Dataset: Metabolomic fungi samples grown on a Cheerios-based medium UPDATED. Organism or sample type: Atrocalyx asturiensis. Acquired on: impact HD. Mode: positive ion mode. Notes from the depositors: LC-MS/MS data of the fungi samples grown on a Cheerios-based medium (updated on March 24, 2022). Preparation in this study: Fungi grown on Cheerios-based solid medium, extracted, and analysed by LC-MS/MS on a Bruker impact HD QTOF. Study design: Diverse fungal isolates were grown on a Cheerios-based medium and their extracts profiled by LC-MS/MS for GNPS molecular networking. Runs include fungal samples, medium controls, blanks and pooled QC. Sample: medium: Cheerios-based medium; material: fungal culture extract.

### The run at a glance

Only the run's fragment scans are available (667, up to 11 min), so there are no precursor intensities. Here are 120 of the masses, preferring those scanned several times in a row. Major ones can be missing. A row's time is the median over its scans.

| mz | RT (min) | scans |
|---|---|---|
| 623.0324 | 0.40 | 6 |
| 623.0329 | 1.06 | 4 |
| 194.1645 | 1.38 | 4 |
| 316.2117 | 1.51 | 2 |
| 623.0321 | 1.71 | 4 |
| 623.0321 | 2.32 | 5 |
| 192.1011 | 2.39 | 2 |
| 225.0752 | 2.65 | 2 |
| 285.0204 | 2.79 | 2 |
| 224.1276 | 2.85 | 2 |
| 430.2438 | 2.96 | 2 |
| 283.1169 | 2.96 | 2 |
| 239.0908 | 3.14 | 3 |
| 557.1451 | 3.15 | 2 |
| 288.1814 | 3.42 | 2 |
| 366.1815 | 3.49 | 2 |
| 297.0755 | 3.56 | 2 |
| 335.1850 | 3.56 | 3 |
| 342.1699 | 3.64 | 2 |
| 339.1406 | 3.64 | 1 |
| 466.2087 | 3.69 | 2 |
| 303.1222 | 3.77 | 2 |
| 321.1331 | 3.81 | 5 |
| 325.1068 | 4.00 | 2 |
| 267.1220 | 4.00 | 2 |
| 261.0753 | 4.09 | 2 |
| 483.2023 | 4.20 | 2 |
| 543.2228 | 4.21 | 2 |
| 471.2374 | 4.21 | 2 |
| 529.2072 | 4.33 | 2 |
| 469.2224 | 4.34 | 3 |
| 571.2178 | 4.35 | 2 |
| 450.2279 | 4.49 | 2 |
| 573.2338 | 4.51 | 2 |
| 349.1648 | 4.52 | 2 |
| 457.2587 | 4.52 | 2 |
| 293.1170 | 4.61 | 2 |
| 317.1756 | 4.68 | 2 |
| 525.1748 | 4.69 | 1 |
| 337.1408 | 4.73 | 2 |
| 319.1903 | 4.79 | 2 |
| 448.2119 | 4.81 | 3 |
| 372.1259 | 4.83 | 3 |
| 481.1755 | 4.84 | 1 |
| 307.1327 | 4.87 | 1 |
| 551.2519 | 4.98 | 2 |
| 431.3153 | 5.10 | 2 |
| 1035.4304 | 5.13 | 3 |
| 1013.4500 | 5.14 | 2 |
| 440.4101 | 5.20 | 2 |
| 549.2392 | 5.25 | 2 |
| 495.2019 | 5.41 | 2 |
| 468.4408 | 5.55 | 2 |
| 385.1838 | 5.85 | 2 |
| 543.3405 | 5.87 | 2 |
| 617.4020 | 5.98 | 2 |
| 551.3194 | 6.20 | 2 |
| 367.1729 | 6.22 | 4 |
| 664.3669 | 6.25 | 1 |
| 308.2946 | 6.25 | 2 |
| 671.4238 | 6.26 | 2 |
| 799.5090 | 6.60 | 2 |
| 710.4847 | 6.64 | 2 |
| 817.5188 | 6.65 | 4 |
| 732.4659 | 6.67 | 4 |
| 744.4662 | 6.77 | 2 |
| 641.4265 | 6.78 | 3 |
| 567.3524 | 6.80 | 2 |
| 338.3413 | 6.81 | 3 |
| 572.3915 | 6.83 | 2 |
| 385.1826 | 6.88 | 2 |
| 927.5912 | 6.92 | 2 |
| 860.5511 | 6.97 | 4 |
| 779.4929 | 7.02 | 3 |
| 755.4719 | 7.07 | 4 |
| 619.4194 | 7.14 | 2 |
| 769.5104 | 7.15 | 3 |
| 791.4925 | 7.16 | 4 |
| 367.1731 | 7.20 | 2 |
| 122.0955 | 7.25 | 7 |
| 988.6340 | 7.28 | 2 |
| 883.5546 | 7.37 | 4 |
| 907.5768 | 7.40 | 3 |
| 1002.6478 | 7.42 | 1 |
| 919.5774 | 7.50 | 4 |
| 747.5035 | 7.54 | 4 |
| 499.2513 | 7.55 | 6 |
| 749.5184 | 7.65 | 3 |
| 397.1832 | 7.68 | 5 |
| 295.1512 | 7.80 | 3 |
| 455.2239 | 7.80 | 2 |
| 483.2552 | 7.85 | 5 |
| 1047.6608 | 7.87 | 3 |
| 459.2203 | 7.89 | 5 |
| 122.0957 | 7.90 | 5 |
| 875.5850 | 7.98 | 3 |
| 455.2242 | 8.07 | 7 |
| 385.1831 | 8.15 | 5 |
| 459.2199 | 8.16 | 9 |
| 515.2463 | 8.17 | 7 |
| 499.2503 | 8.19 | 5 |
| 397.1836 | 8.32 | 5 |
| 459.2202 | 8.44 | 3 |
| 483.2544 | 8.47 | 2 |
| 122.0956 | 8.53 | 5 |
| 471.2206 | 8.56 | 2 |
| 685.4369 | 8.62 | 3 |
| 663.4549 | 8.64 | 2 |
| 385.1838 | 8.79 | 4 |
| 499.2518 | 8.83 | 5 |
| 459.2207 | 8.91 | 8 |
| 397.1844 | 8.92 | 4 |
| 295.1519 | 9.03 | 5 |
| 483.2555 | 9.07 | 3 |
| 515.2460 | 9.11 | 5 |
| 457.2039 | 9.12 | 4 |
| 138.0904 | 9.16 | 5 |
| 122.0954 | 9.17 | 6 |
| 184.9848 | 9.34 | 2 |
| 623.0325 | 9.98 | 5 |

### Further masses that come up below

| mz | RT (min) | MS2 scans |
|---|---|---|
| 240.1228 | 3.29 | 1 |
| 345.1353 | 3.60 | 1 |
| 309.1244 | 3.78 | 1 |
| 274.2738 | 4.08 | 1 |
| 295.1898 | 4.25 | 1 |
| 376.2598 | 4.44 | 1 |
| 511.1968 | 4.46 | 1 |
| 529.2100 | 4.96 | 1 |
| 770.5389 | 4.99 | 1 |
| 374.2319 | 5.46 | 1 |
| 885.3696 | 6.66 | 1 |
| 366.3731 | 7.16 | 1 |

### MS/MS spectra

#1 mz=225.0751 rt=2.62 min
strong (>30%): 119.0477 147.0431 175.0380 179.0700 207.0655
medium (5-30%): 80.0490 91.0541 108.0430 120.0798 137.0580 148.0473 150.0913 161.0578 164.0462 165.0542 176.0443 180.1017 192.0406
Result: Level 3: C11H12O5 | [M+H]+ | Sinapic acid or isomer | COc1cc(C=CC(=O)O)cc(OC)c1O Could also be 6,8-dihydroxy-7-methoxy-3-methyl-3,4-dihydroisochromen-1-one (COc1c(O)cc2c(c1O)C(=O)OC(C)C2).
Assigned peaks: m/z 207.0655 C11H11O4+ loss of H2O | m/z 192.0406 C10H8O4+• | m/z 179.0700 C10H11O3+ loss of CH2O2 | m/z 175.0380 C10H7O3+ | m/z 164.0462 C9H8O3+• | m/z 147.0431 C9H7O2+ loss of C2H6O3 | m/z 119.0477 C8H7O+

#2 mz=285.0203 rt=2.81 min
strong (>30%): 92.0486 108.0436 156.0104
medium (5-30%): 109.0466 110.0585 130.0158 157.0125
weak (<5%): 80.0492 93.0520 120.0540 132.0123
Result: Putatively Sulfachloropyridazine (C10H9ClN4O2S, [M+H]+): Nc1ccc(S(=O)(=O)Nc2ccc(Cl)nn2)cc1.
Assigned peaks: m/z 156.0104 C6H6NO2S+ (*S(=O)(=O)c1ccc(N)cc1) | m/z 130.0158 C4H5ClN3+ (*Nc1ccc(Cl)nn1) | m/z 120.0540 C6H6N3+ | m/z 110.0585 C6H8NO+ | m/z 108.0436 C6H6NO+ | m/z 92.0486 C6H6N+ (*c1ccc(N)cc1) | m/z 80.0492 C5H6N+

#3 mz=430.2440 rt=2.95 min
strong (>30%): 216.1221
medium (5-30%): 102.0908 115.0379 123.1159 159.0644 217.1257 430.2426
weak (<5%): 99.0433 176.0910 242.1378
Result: [M+H]+ of C21H35NO8, probably COC(=O)CCC(=O)OCCN1C(C)(C)CC(OC(=O)CCC(=O)OC)CC1(C)C. (p = 0.78).
Possible structures for C21H35NO8 [M+H]+ (probability): COC(=O)CCC(=O)OCCN1C(C)(C)CC(OC(=O)CCC(=O)OC)CC1(C)C: 78% | something else: 22%
Assigned peaks: m/z 430.2426 precursor | m/z 216.1221 C10H18NO4+ | m/z 159.0644 C7H11O4+ (*CCOC(=O)CCC(=O)OC) | m/z 123.1159 C9H15+ | m/z 115.0379 C5H7O3+ (*C(=O)CCC(=O)OC) | m/z 102.0908 C5H12NO+ | m/z 99.0433 C5H7O2+

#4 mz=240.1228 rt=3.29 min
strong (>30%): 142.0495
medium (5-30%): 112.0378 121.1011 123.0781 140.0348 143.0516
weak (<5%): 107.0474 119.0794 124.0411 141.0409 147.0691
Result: C12H17NO4, seen as [M+H]+. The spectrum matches Dihydroisoflavipucine, Cc1cc2c(c(=O)[nH]1)OC(C(O)CC(C)C)O2 (MSI level 2).
Assigned peaks: m/z 142.0495 C6H8NO3+ loss of C6H10O | m/z 112.0378 C5H6NO2+

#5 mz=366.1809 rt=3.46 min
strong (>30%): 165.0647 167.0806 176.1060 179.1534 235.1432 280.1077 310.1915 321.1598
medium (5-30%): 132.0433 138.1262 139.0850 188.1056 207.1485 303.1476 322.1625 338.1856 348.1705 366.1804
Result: Brevianamide A, C21H23N3O3, [M+H]+, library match (level 2). SMILES CC1(C)C2CC34CCCN3C(=O)C2(CC12Nc1ccccc1C2=O)NC4=O.
Assigned peaks: m/z 366.1804 precursor | m/z 348.1705 C21H22N3O2+ loss of H2O | m/z 338.1856 C20H24N3O2+ loss of CO | m/z 321.1598 C20H21N2O2+ loss of CH3NO | m/z 310.1915 C19H24N3O+ loss of C2O2 | m/z 303.1476 C20H19N2O+ loss of CH5NO2 | m/z 235.1432 C13H19N2O2+ | m/z 207.1485 C12H19N2O+ | m/z 188.1056 C12H14NO+ | m/z 179.1534 C11H19N2+ | m/z 176.1060 C11H14NO+ | m/z 167.0806 C8H11N2O2+ | m/z 165.0647 C8H9N2O2+ | m/z 139.0850 C7H11N2O+ | m/z 138.1262 C9H16N+ | m/z 132.0433 C8H6NO+

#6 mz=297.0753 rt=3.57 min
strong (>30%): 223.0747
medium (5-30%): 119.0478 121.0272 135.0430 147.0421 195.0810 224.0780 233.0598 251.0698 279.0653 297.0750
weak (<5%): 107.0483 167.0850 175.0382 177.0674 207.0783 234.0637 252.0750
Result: C17H12O5, [M+H]+, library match (level 2). SMILES C1(=O)C(=Cc2ccc(O)cc2)OC(=O)C1c1ccc(O)cc1.
Assigned peaks: m/z 297.0750 precursor | m/z 279.0653 C17H11O4+ loss of H2O | m/z 251.0698 C16H11O3+ loss of CH2O2 | m/z 233.0598 C16H9O2+ loss of CH2O2 + H2O | m/z 223.0747 C15H11O2+ loss of C2H2O3 | m/z 207.0783 C15H11O+ loss of C2H2O4 | m/z 177.0674 C14H9+ | m/z 175.0382 C10H7O3+ | m/z 167.0850 C13H11+ | m/z 147.0421 C9H7O2+ coumaroyl acylium | m/z 135.0430 C8H7O2+ | m/z 121.0272 C7H5O2+ | m/z 119.0478 C8H7O+ | m/z 107.0483 C7H7O+

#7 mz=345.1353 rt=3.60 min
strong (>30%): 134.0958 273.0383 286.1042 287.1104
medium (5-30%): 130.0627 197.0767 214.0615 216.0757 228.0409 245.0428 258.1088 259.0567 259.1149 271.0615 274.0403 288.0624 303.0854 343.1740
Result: Tentatively Glyantrypine, O=C1NCc2nc3ccccc3c(=O)n2C1Cc1c[nH]c2ccccc12 or a related isomer (C20H16N4O2, [M+H]+).

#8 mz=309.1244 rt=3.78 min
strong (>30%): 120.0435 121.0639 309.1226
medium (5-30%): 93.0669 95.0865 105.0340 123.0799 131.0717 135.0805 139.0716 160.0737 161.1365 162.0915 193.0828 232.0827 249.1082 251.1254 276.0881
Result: [M+H]+ of C18H16N2O3; best candidate, uncertain: 4'-methoxydehydrocyclopeptine, COc1ccc(C=C2C(=O)Nc3ccccc3C(=O)N2C)cc1. (p = 0.59). Class: Benzodiazepines. A better scan would help confirm this.
Possible structures for C18H16N2O3 [M+H]+ (probability): 4'-methoxydehydrocyclopeptine, COc1ccc(C=C2C(=O)Nc3ccccc3C(=O)N2C)cc1: 59% | something else: 41%
Assigned peaks: m/z 309.1226 precursor | m/z 162.0915 C10H12NO+ | m/z 160.0737 C10H10NO+ | m/z 135.0805 C9H11O+ | m/z 131.0717 C9H9N+• | m/z 123.0799 C8H11O+ | m/z 121.0639 C8H9O+ | m/z 120.0435 C7H6NO+ | m/z 105.0340 C7H5O+

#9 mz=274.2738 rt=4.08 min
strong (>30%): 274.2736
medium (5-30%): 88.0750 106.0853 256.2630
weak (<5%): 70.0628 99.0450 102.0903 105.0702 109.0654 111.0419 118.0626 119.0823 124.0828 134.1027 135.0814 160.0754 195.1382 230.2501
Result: Tentatively Lauryldiethanolamine, CCCCCCCCCCCCN(CCO)CCO or a related isomer (C16H35NO2, [M+H]+).

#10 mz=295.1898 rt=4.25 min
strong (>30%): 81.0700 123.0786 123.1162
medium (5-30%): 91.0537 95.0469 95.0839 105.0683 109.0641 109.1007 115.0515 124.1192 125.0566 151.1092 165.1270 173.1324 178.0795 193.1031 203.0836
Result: [M+H]+ of C17H26O4; best candidate, uncertain: CCC(C)=CC(C)=CCC(=O)C1CCC(O)C(C)(O)C1=O. (p = 0.51).
Possible structures for C17H26O4 [M+H]+ (probability): CCC(C)=CC(C)=CCC(=O)C1CCC(O)C(C)(O)C1=O: 51% | something else: 49%
Assigned peaks: m/z 173.1324 C13H17+ | m/z 165.1270 C11H17O+ | m/z 123.1162 C9H15+ | m/z 123.0786 C8H11O+ | m/z 109.1007 C8H13+ | m/z 109.0641 C7H9O+ | m/z 105.0683 C8H9+ | m/z 95.0839 C7H11+ | m/z 91.0537 C7H7+ | m/z 81.0700 C6H9+

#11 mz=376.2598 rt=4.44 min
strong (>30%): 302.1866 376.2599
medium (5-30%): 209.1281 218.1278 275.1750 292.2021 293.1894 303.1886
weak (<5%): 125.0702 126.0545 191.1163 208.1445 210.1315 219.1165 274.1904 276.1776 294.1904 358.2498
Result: [M+H]+ of C21H33N3O3, probably CC(C)(C)C(=O)Nc1cc(NC(=O)C(C)(C)C)cc(NC(=O)C(C)(C)C)c1. (p = 0.71).
Possible structures for C21H33N3O3 [M+H]+ (probability): CC(C)(C)C(=O)Nc1cc(NC(=O)C(C)(C)C)cc(NC(=O)C(C)(C)C)c1: 71% | something else: 29%
Assigned peaks: m/z 376.2599 precursor | m/z 275.1750 C16H23N2O2+ (*c1cc(NC(=O)C(C)(C)C)cc(NC(=O)C(C)(C)C)c1) | m/z 274.1904 C16H24N3O+ | m/z 218.1278 C12H16N3O+ | m/z 209.1281 C11H17N2O2+ | m/z 191.1163 C11H15N2O+ | m/z 126.0545 C6H8NO2+ | m/z 125.0702 C6H9N2O+

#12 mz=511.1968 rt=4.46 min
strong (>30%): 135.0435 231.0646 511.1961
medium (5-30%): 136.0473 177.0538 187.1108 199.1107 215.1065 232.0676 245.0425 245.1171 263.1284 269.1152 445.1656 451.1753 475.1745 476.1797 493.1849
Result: Tentatively Terreulactone A, COc1ccc(-c2cc3c(c(=O)o2)CC2(O)C(C)(CCC45OC(=O)C(OC)(C(=O)C24C)C5(C)C)O3)cc1 or a related isomer (C28H30O9, [M+H]+). (p = 0.50).
Possible structures for C28H30O9 [M+H]+ (probability): Terreulactone A, COc1ccc(-c2cc3c(c(=O)o2)CC2(O)C(C)(CCC45OC(=O)C(OC)(C(=O)C24C)C5(C)C)O3)cc1: 35% | Millmerranone E, COc1ccc(-c2cc3c(c(=O)o2)CC2(O)C(C)(CCC4(O)C(C)(C)C5=C(OCO5)C(=O)C24C)O3)cc1: 23% | something else: 42%
Assigned peaks: m/z 511.1961 precursor | m/z 493.1849 C28H29O8+ loss of H2O | m/z 475.1745 C28H27O7+ loss of 2 H2O | m/z 451.1753 C26H27O7+ loss of C2H4O2 | m/z 269.1152 C17H17O3+ | m/z 245.1171 C15H17O3+ | m/z 245.0425 C13H9O5+ | m/z 231.0646 C13H11O4+ | m/z 215.1065 C14H15O2+ | m/z 199.1107 C14H15O+ | m/z 187.1108 C13H15O+ | m/z 177.0538 C10H9O3+ | m/z 135.0435 C8H7O2+

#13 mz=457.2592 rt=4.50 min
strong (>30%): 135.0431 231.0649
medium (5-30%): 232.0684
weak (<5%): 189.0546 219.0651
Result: [M+H]+ of C27H36O6; best candidate, uncertain: COc1ccc(-c2cc(O)c(CC=C(C)CCC=C(C)CCC(O)C(C)(C)O)c(=O)o2)cc1. (p = 0.61).
Possible structures for C27H36O6 [M+H]+ (probability): COc1ccc(-c2cc(O)c(CC=C(C)CCC=C(C)CCC(O)C(C)(C)O)c(=O)o2)cc1: 61% | something else: 39%
Assigned peaks: m/z 231.0649 C13H11O4+ | m/z 189.0546 C11H9O3+ | m/z 135.0431 C8H7O2+

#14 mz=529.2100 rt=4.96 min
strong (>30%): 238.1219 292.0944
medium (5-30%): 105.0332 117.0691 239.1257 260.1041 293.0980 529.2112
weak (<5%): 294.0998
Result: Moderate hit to Asperphenamate, O=C(NC(COC(=O)C(Cc1ccccc1)NC(=O)c1ccccc1)Cc1ccccc1)c1ccccc1; C32H30N2O4 as [M+Na]+. The formula is firmer than the structure.
Assigned peaks: m/z 529.2112 precursor | m/z 238.1219 C16H16NO+ | m/z 117.0691 C9H9+ | m/z 105.0332 C7H5O+

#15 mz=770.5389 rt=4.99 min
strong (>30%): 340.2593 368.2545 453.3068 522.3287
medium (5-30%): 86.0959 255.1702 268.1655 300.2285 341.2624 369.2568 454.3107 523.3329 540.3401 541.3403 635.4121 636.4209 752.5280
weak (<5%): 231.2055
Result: Tentatively CCCCCCCC(=O)NCC(=O)NC(C)C(=O)NC(CC(C)C)C(=O)NC(C)(C)C(=O)NC(CO)C(=O)NC(C(=O)NC(CO)CC(C)C)C(C)CC or a related isomer (C38H71N7O9, [M+H]+). (p = 0.52).
Possible structures for C38H71N7O9 [M+H]+ (probability): CCCCCCCC(=O)NCC(=O)NC(C)C(=O)NC(CC(C)C)C(=O)NC(C)(C)C(=O)NC(CO)C(=O)NC(C(=O)NC(CO)CC(C)C)C(C)CC: 23% | something else: 77%
Assigned peaks: m/z 752.5280 C38H70N7O8+ loss of H2O | m/z 522.3287 C26H44N5O6+ | m/z 453.3068 C23H41N4O5+ | m/z 255.1702 C13H23N2O3+ | m/z 231.2055 C12H27N2O2+ | m/z 86.0959 C5H12N+

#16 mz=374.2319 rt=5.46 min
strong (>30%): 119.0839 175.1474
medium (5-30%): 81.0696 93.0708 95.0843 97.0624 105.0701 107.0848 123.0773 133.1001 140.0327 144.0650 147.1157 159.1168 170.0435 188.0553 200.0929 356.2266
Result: [M+H]+ of C22H31NO4, probably Equisetin, CC=CC1C=CC2CC(C)CCC2C1(C)C(O)=C1C(=O)C(CO)N(C)C1=O. (p = 0.70).
Possible structures for C22H31NO4 [M+H]+ (probability): Equisetin, CC=CC1C=CC2CC(C)CCC2C1(C)C(O)=C1C(=O)C(CO)N(C)C1=O: 70% | Paecilosetin, CC=CC1C=CC2CC(C)CCC2C1(C)C(O)=C1C(=O)NC(C(C)O)C1=O: 10% | something else: 20%
Assigned peaks: m/z 175.1474 C13H19+ | m/z 170.0435 C7H8NO4+ (*C(O)=C1C(=O)C(CO)N(C)C1=O) | m/z 159.1168 C12H15+ | m/z 147.1157 C11H15+ | m/z 144.0650 C6H10NO3+ | m/z 140.0327 C6H6NO3+ | m/z 133.1001 C10H13+ | m/z 119.0839 C9H11+ | m/z 107.0848 C8H11+ | m/z 105.0701 C8H9+ | m/z 95.0843 C7H11+ | m/z 81.0696 C6H9+

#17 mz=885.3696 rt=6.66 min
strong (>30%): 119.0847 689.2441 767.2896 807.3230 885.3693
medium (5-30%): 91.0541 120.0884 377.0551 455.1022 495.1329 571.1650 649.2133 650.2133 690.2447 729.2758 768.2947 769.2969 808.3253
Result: [M+H]+ of C53H58O8P2; best candidate, uncertain: CC(C)(c1ccccc1)c1ccc(OP2(=O)OCC3(CO2)COP(=O)(Oc2ccc(C(C)(C)c4ccccc4)cc2C(C)(C)c2ccccc2)OC3)c(C(C)(C)c2ccccc2)c1. (p = 0.55).
Possible structures for C53H58O8P2 [M+H]+ (probability): CC(C)(c1ccccc1)c1ccc(OP2(=O)OCC3(CO2)COP(=O)(Oc2ccc(C(C)(C)c4ccccc4)cc2C(C)(C)c2ccccc2)OC3)c(C(C)(C)c2ccccc2)c1: 55% | something else: 45%
Assigned peaks: m/z 885.3693 precursor | m/z 119.0847 C9H11+ | m/z 91.0541 C7H7+

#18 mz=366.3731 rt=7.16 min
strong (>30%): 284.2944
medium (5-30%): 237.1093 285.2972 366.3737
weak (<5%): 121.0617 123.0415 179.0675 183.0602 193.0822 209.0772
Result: Tentatively N-cyclohexyloctadecanamide, CCCCCCCCCCCCCCCCCC(=O)NC1CCCCC1 or a related isomer (C24H47NO, [M+H]+). A better scan would help confirm this. (p = 0.68).
Assigned peaks: m/z 366.3737 precursor | m/z 284.2944 C18H38NO+ loss of C6H10

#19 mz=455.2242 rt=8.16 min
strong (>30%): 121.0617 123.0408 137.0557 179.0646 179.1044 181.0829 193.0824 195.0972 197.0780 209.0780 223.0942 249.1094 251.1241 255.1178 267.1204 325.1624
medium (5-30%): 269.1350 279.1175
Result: Likely formula C21H36O9 ([M+Na]+, ion C21H36NaO9+). A better scan would help confirm this. (p = 0.77).
Assigned peaks: m/z 279.1175 C13H20NaO5+ | m/z 255.1178 C11H20NaO5+ | m/z 251.1241 C12H20NaO4+ | m/z 197.0780 C8H14NaO4+ | m/z 195.0972 C9H16NaO3+ | m/z 193.0824 C9H14NaO3+ | m/z 181.0829 C8H14NaO3+ | m/z 137.0557 C6H10NaO2+ | m/z 121.0617 C6H10NaO+

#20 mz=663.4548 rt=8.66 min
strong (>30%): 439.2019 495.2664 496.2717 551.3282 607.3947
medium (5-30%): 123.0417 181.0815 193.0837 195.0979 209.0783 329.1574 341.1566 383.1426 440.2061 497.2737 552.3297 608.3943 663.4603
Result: [M+H]+ of C42H63O4P. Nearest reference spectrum Tris(2,4-di-tert-butylphenyl)phosphate, c1cc(OP(=O)(Oc2ccc(C(C)(C)C)cc2C(C)(C)C)Oc2ccc(C(C)(C)C)cc2C(C)(C)C)c(C(C)(C)C)cc1C(C)(C)C; the fit is partial, so an isomer is as likely.
Assigned peaks: m/z 608.3943 C38H57O4P+• | m/z 551.3282 C34H48O4P+ | m/z 495.2664 C30H40O4P+ | m/z 439.2019 C26H32O4P+

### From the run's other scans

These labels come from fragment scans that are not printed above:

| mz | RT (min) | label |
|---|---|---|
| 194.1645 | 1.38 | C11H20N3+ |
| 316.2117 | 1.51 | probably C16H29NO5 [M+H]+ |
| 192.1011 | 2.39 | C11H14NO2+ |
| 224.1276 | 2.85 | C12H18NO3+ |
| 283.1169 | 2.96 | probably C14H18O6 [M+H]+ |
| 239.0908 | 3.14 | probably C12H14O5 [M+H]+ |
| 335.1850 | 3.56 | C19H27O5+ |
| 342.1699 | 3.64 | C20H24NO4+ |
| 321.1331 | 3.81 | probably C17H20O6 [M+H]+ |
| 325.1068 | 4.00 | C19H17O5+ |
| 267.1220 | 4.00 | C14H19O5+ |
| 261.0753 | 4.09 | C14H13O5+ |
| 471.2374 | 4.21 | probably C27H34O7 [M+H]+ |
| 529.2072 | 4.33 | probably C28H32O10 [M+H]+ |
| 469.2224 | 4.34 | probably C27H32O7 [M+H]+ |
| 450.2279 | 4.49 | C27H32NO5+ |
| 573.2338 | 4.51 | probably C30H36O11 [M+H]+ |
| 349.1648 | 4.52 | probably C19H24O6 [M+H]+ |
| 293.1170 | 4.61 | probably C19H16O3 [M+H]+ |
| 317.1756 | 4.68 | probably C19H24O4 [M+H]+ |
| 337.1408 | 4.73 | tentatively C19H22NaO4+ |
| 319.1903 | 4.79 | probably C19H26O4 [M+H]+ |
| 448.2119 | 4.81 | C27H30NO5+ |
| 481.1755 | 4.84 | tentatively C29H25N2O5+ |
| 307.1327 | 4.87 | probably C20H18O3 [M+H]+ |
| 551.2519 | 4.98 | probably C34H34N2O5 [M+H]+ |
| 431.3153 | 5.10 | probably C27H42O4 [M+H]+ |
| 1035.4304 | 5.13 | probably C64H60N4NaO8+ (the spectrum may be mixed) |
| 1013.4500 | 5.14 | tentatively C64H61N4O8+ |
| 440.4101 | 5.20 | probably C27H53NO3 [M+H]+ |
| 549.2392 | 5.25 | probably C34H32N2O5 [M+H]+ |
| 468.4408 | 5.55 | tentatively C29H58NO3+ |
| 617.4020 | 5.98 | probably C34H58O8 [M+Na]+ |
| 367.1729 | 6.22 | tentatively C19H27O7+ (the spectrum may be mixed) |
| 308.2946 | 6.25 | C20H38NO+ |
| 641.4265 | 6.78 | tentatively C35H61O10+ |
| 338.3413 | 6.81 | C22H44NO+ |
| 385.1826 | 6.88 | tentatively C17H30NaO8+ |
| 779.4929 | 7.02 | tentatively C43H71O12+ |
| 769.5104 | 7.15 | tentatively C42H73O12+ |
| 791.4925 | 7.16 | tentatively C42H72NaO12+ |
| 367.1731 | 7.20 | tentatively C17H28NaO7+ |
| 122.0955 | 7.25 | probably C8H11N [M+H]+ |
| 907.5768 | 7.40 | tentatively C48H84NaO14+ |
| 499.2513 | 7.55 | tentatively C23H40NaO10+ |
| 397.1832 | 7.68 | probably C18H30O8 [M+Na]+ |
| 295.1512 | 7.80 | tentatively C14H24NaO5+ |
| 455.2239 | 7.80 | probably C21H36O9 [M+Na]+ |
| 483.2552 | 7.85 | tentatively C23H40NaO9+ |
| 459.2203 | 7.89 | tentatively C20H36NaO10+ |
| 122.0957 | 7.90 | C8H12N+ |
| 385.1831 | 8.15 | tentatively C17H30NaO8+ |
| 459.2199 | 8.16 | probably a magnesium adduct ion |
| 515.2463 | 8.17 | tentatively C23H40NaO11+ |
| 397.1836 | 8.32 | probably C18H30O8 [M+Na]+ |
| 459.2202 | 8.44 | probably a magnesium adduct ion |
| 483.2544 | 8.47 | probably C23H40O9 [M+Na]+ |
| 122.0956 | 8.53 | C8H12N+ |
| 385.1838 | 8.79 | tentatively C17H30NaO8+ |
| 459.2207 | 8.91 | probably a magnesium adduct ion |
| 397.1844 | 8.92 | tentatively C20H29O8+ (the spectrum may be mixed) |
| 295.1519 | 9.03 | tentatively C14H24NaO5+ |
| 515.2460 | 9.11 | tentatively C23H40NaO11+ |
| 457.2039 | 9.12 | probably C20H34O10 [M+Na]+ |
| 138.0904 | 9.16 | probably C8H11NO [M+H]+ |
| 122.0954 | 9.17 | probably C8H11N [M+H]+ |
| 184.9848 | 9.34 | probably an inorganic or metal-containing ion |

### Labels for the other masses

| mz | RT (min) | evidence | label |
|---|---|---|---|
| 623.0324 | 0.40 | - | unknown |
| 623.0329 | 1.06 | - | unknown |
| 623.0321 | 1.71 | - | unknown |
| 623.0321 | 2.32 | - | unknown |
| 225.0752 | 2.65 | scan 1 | tentatively Sinapic acid or an isomer, C11H12O5 [M+H]+ |
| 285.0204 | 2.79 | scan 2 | putatively Sulfachloropyridazine, C10H9ClN4O2S [M+H]+, often an added standard |
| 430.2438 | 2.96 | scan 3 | likely COC(=O)CCC(=O)OCCN1C(C)(C)CC(OC(=O)CCC(=O)OC)CC1(C)C, C21H35NO8 [M+H]+, usually a lab contaminant |
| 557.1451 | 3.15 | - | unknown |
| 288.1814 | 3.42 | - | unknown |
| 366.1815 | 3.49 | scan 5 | putatively Brevianamide A, C21H23N3O3 [M+H]+ |
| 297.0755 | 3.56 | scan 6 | putatively O=C1OC(=Cc2ccc(O)cc2)C(=O)C1c1ccc(O)cc1, C17H12O5 [M+H]+ |
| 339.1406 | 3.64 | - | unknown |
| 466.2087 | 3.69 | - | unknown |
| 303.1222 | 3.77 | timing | probably [M+H-H2O]+ of the molecule that gives 321.1331 (C17H20O6) |
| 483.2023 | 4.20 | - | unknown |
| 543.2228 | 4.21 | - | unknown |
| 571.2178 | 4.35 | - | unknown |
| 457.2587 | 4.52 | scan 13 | tentatively COc1ccc(-c2cc(O)c(CC=C(C)CCC=C(C)CCC(O)C(C)(C)O)c(=O)o2)cc1, C27H36O6 [M+H]+ |
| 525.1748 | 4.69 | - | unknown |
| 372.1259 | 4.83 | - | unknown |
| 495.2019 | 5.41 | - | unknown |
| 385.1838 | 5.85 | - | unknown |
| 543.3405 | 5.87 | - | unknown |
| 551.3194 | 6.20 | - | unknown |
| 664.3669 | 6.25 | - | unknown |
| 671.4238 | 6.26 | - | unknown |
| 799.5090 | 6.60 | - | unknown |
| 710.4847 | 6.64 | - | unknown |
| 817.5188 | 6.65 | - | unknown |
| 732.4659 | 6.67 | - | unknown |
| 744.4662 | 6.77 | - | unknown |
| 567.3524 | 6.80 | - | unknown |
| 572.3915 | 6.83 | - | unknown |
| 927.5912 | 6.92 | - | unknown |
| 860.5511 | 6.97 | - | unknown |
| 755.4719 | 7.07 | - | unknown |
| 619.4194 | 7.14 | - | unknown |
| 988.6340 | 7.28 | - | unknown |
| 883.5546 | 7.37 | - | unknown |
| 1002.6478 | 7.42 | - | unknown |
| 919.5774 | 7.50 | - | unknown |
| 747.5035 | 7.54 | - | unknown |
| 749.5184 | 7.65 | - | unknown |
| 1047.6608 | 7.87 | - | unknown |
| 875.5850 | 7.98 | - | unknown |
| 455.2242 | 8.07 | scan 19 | probably C21H36O9 [M+Na]+ |
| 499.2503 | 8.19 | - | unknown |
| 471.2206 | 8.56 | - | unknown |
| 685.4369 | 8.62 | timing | probably [M+Na]+ of the molecule that gives 663.4549 (tentatively Tris(2,4-di-tert-butylphenyl)phosphate or an isomer), usually a lab contaminant |
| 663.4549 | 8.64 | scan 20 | tentatively Tris(2,4-di-tert-butylphenyl)phosphate or an isomer, C42H63O4P [M+H]+, usually a lab contaminant |
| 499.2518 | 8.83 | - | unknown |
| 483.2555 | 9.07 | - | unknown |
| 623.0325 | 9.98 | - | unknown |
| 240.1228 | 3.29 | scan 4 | putatively Dihydroisoflavipucine, C12H17NO4 [M+H]+ |
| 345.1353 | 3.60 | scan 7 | tentatively Glyantrypine or an isomer, C20H16N4O2 [M+H]+ |
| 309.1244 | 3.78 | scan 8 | tentatively 4'-methoxydehydrocyclopeptine, C18H16N2O3 [M+H]+ |
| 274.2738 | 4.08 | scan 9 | tentatively Lauryldiethanolamine or an isomer, C16H35NO2 [M+H]+, usually a lab contaminant |
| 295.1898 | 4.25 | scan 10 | tentatively CCC(C)=CC(C)=CCC(=O)C1CCC(O)C(C)(O)C1=O, C17H26O4 [M+H]+ |
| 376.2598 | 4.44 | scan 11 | likely CC(C)(C)C(=O)Nc1cc(NC(=O)C(C)(C)C)cc(NC(=O)C(C)(C)C)c1, C21H33N3O3 [M+H]+, usually a lab contaminant |
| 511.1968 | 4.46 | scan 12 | tentatively Terreulactone A or an isomer, C28H30O9 [M+H]+ |
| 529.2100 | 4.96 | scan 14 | tentatively Asperphenamate or an isomer, C32H30N2O4 [M+Na]+ |
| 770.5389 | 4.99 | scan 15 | tentatively CCCCCCCC(=O)NCC(=O)NC(C)C(=O)NC(CC(C)C)C(=O)NC(C)(C)C(=O)NC(CO)C(=O)NC(C(=O)NC(CO)CC(C)C)C(C)CC or an isomer, C38H71N7O9 [M+H]+ |
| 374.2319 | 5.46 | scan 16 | likely Equisetin, C22H31NO4 [M+H]+ |
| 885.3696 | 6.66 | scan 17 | tentatively CC(C)(c1ccccc1)c1ccc(OP2(=O)OCC3(CO2)COP(=O)(Oc2ccc(C(C)(C)c4ccccc4)cc2C(C)(C)c2ccccc2)OC3)c(C(C)(C)c2ccccc2)c1, C53H58O8P2 [M+H]+, usually a lab contaminant |
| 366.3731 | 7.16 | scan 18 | tentatively N-cyclohexyloctadecanamide or an isomer, C24H47NO [M+H]+, usually a lab contaminant |

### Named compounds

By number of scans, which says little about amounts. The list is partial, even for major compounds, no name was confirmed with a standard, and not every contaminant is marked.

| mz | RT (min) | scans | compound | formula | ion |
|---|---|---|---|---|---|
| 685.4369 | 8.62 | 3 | tentatively Tris(2,4-di-tert-butylphenyl)phosphate or an isomer, usually a lab contaminant | C42H63O4P | probably [M+Na]+ |
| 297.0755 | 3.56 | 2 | putatively O=C1OC(=Cc2ccc(O)cc2)C(=O)C1c1ccc(O)cc1 | C17H12O5 | [M+H]+ |
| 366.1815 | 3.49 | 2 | putatively Brevianamide A | C21H23N3O3 | [M+H]+ |
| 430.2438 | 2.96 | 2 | likely COC(=O)CCC(=O)OCCN1C(C)(C)CC(OC(=O)CCC(=O)OC)CC1(C)C, usually a lab contaminant | C21H35NO8 | [M+H]+ |
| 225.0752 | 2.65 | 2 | tentatively Sinapic acid or an isomer | C11H12O5 | [M+H]+ |
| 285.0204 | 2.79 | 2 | putatively Sulfachloropyridazine, often an added standard | C10H9ClN4O2S | [M+H]+ |
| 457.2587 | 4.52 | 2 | tentatively COc1ccc(-c2cc(O)c(CC=C(C)CCC=C(C)CCC(O)C(C)(C)O)c(=O)o2)cc1 | C27H36O6 | [M+H]+ |
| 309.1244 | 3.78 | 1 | tentatively 4'-methoxydehydrocyclopeptine | C18H16N2O3 | [M+H]+ |
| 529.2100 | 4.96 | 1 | tentatively Asperphenamate or an isomer | C32H30N2O4 | [M+Na]+ |
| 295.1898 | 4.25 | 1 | tentatively CCC(C)=CC(C)=CCC(=O)C1CCC(O)C(C)(O)C1=O | C17H26O4 | [M+H]+ |
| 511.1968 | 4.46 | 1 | tentatively Terreulactone A or an isomer | C28H30O9 | [M+H]+ |
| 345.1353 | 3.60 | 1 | tentatively Glyantrypine or an isomer | C20H16N4O2 | [M+H]+ |
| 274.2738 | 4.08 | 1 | tentatively Lauryldiethanolamine or an isomer, usually a lab contaminant | C16H35NO2 | [M+H]+ |
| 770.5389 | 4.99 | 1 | tentatively CCCCCCCC(=O)NCC(=O)NC(C)C(=O)NC(CC(C)C)C(=O)NC(C)(C)C(=O)NC(CO)C(=O)NC(C(=O)NC(CO)CC(C)C)C(C)CC or an isomer | C38H71N7O9 | [M+H]+ |
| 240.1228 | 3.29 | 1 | putatively Dihydroisoflavipucine | C12H17NO4 | [M+H]+ |
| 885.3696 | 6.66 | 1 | tentatively CC(C)(c1ccccc1)c1ccc(OP2(=O)OCC3(CO2)COP(=O)(Oc2ccc(C(C)(C)c4ccccc4)cc2C(C)(C)c2ccccc2)OC3)c(C(C)(C)c2ccccc2)c1, usually a lab contaminant | C53H58O8P2 | [M+H]+ |
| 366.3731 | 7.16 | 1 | tentatively N-cyclohexyloctadecanamide or an isomer, usually a lab contaminant | C24H47NO | [M+H]+ |
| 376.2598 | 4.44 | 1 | likely CC(C)(C)C(=O)Nc1cc(NC(=O)C(C)(C)C)cc(NC(=O)C(C)(C)C)c1, usually a lab contaminant | C21H33N3O3 | [M+H]+ |
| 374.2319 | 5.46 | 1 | likely Equisetin | C22H31NO4 | [M+H]+ |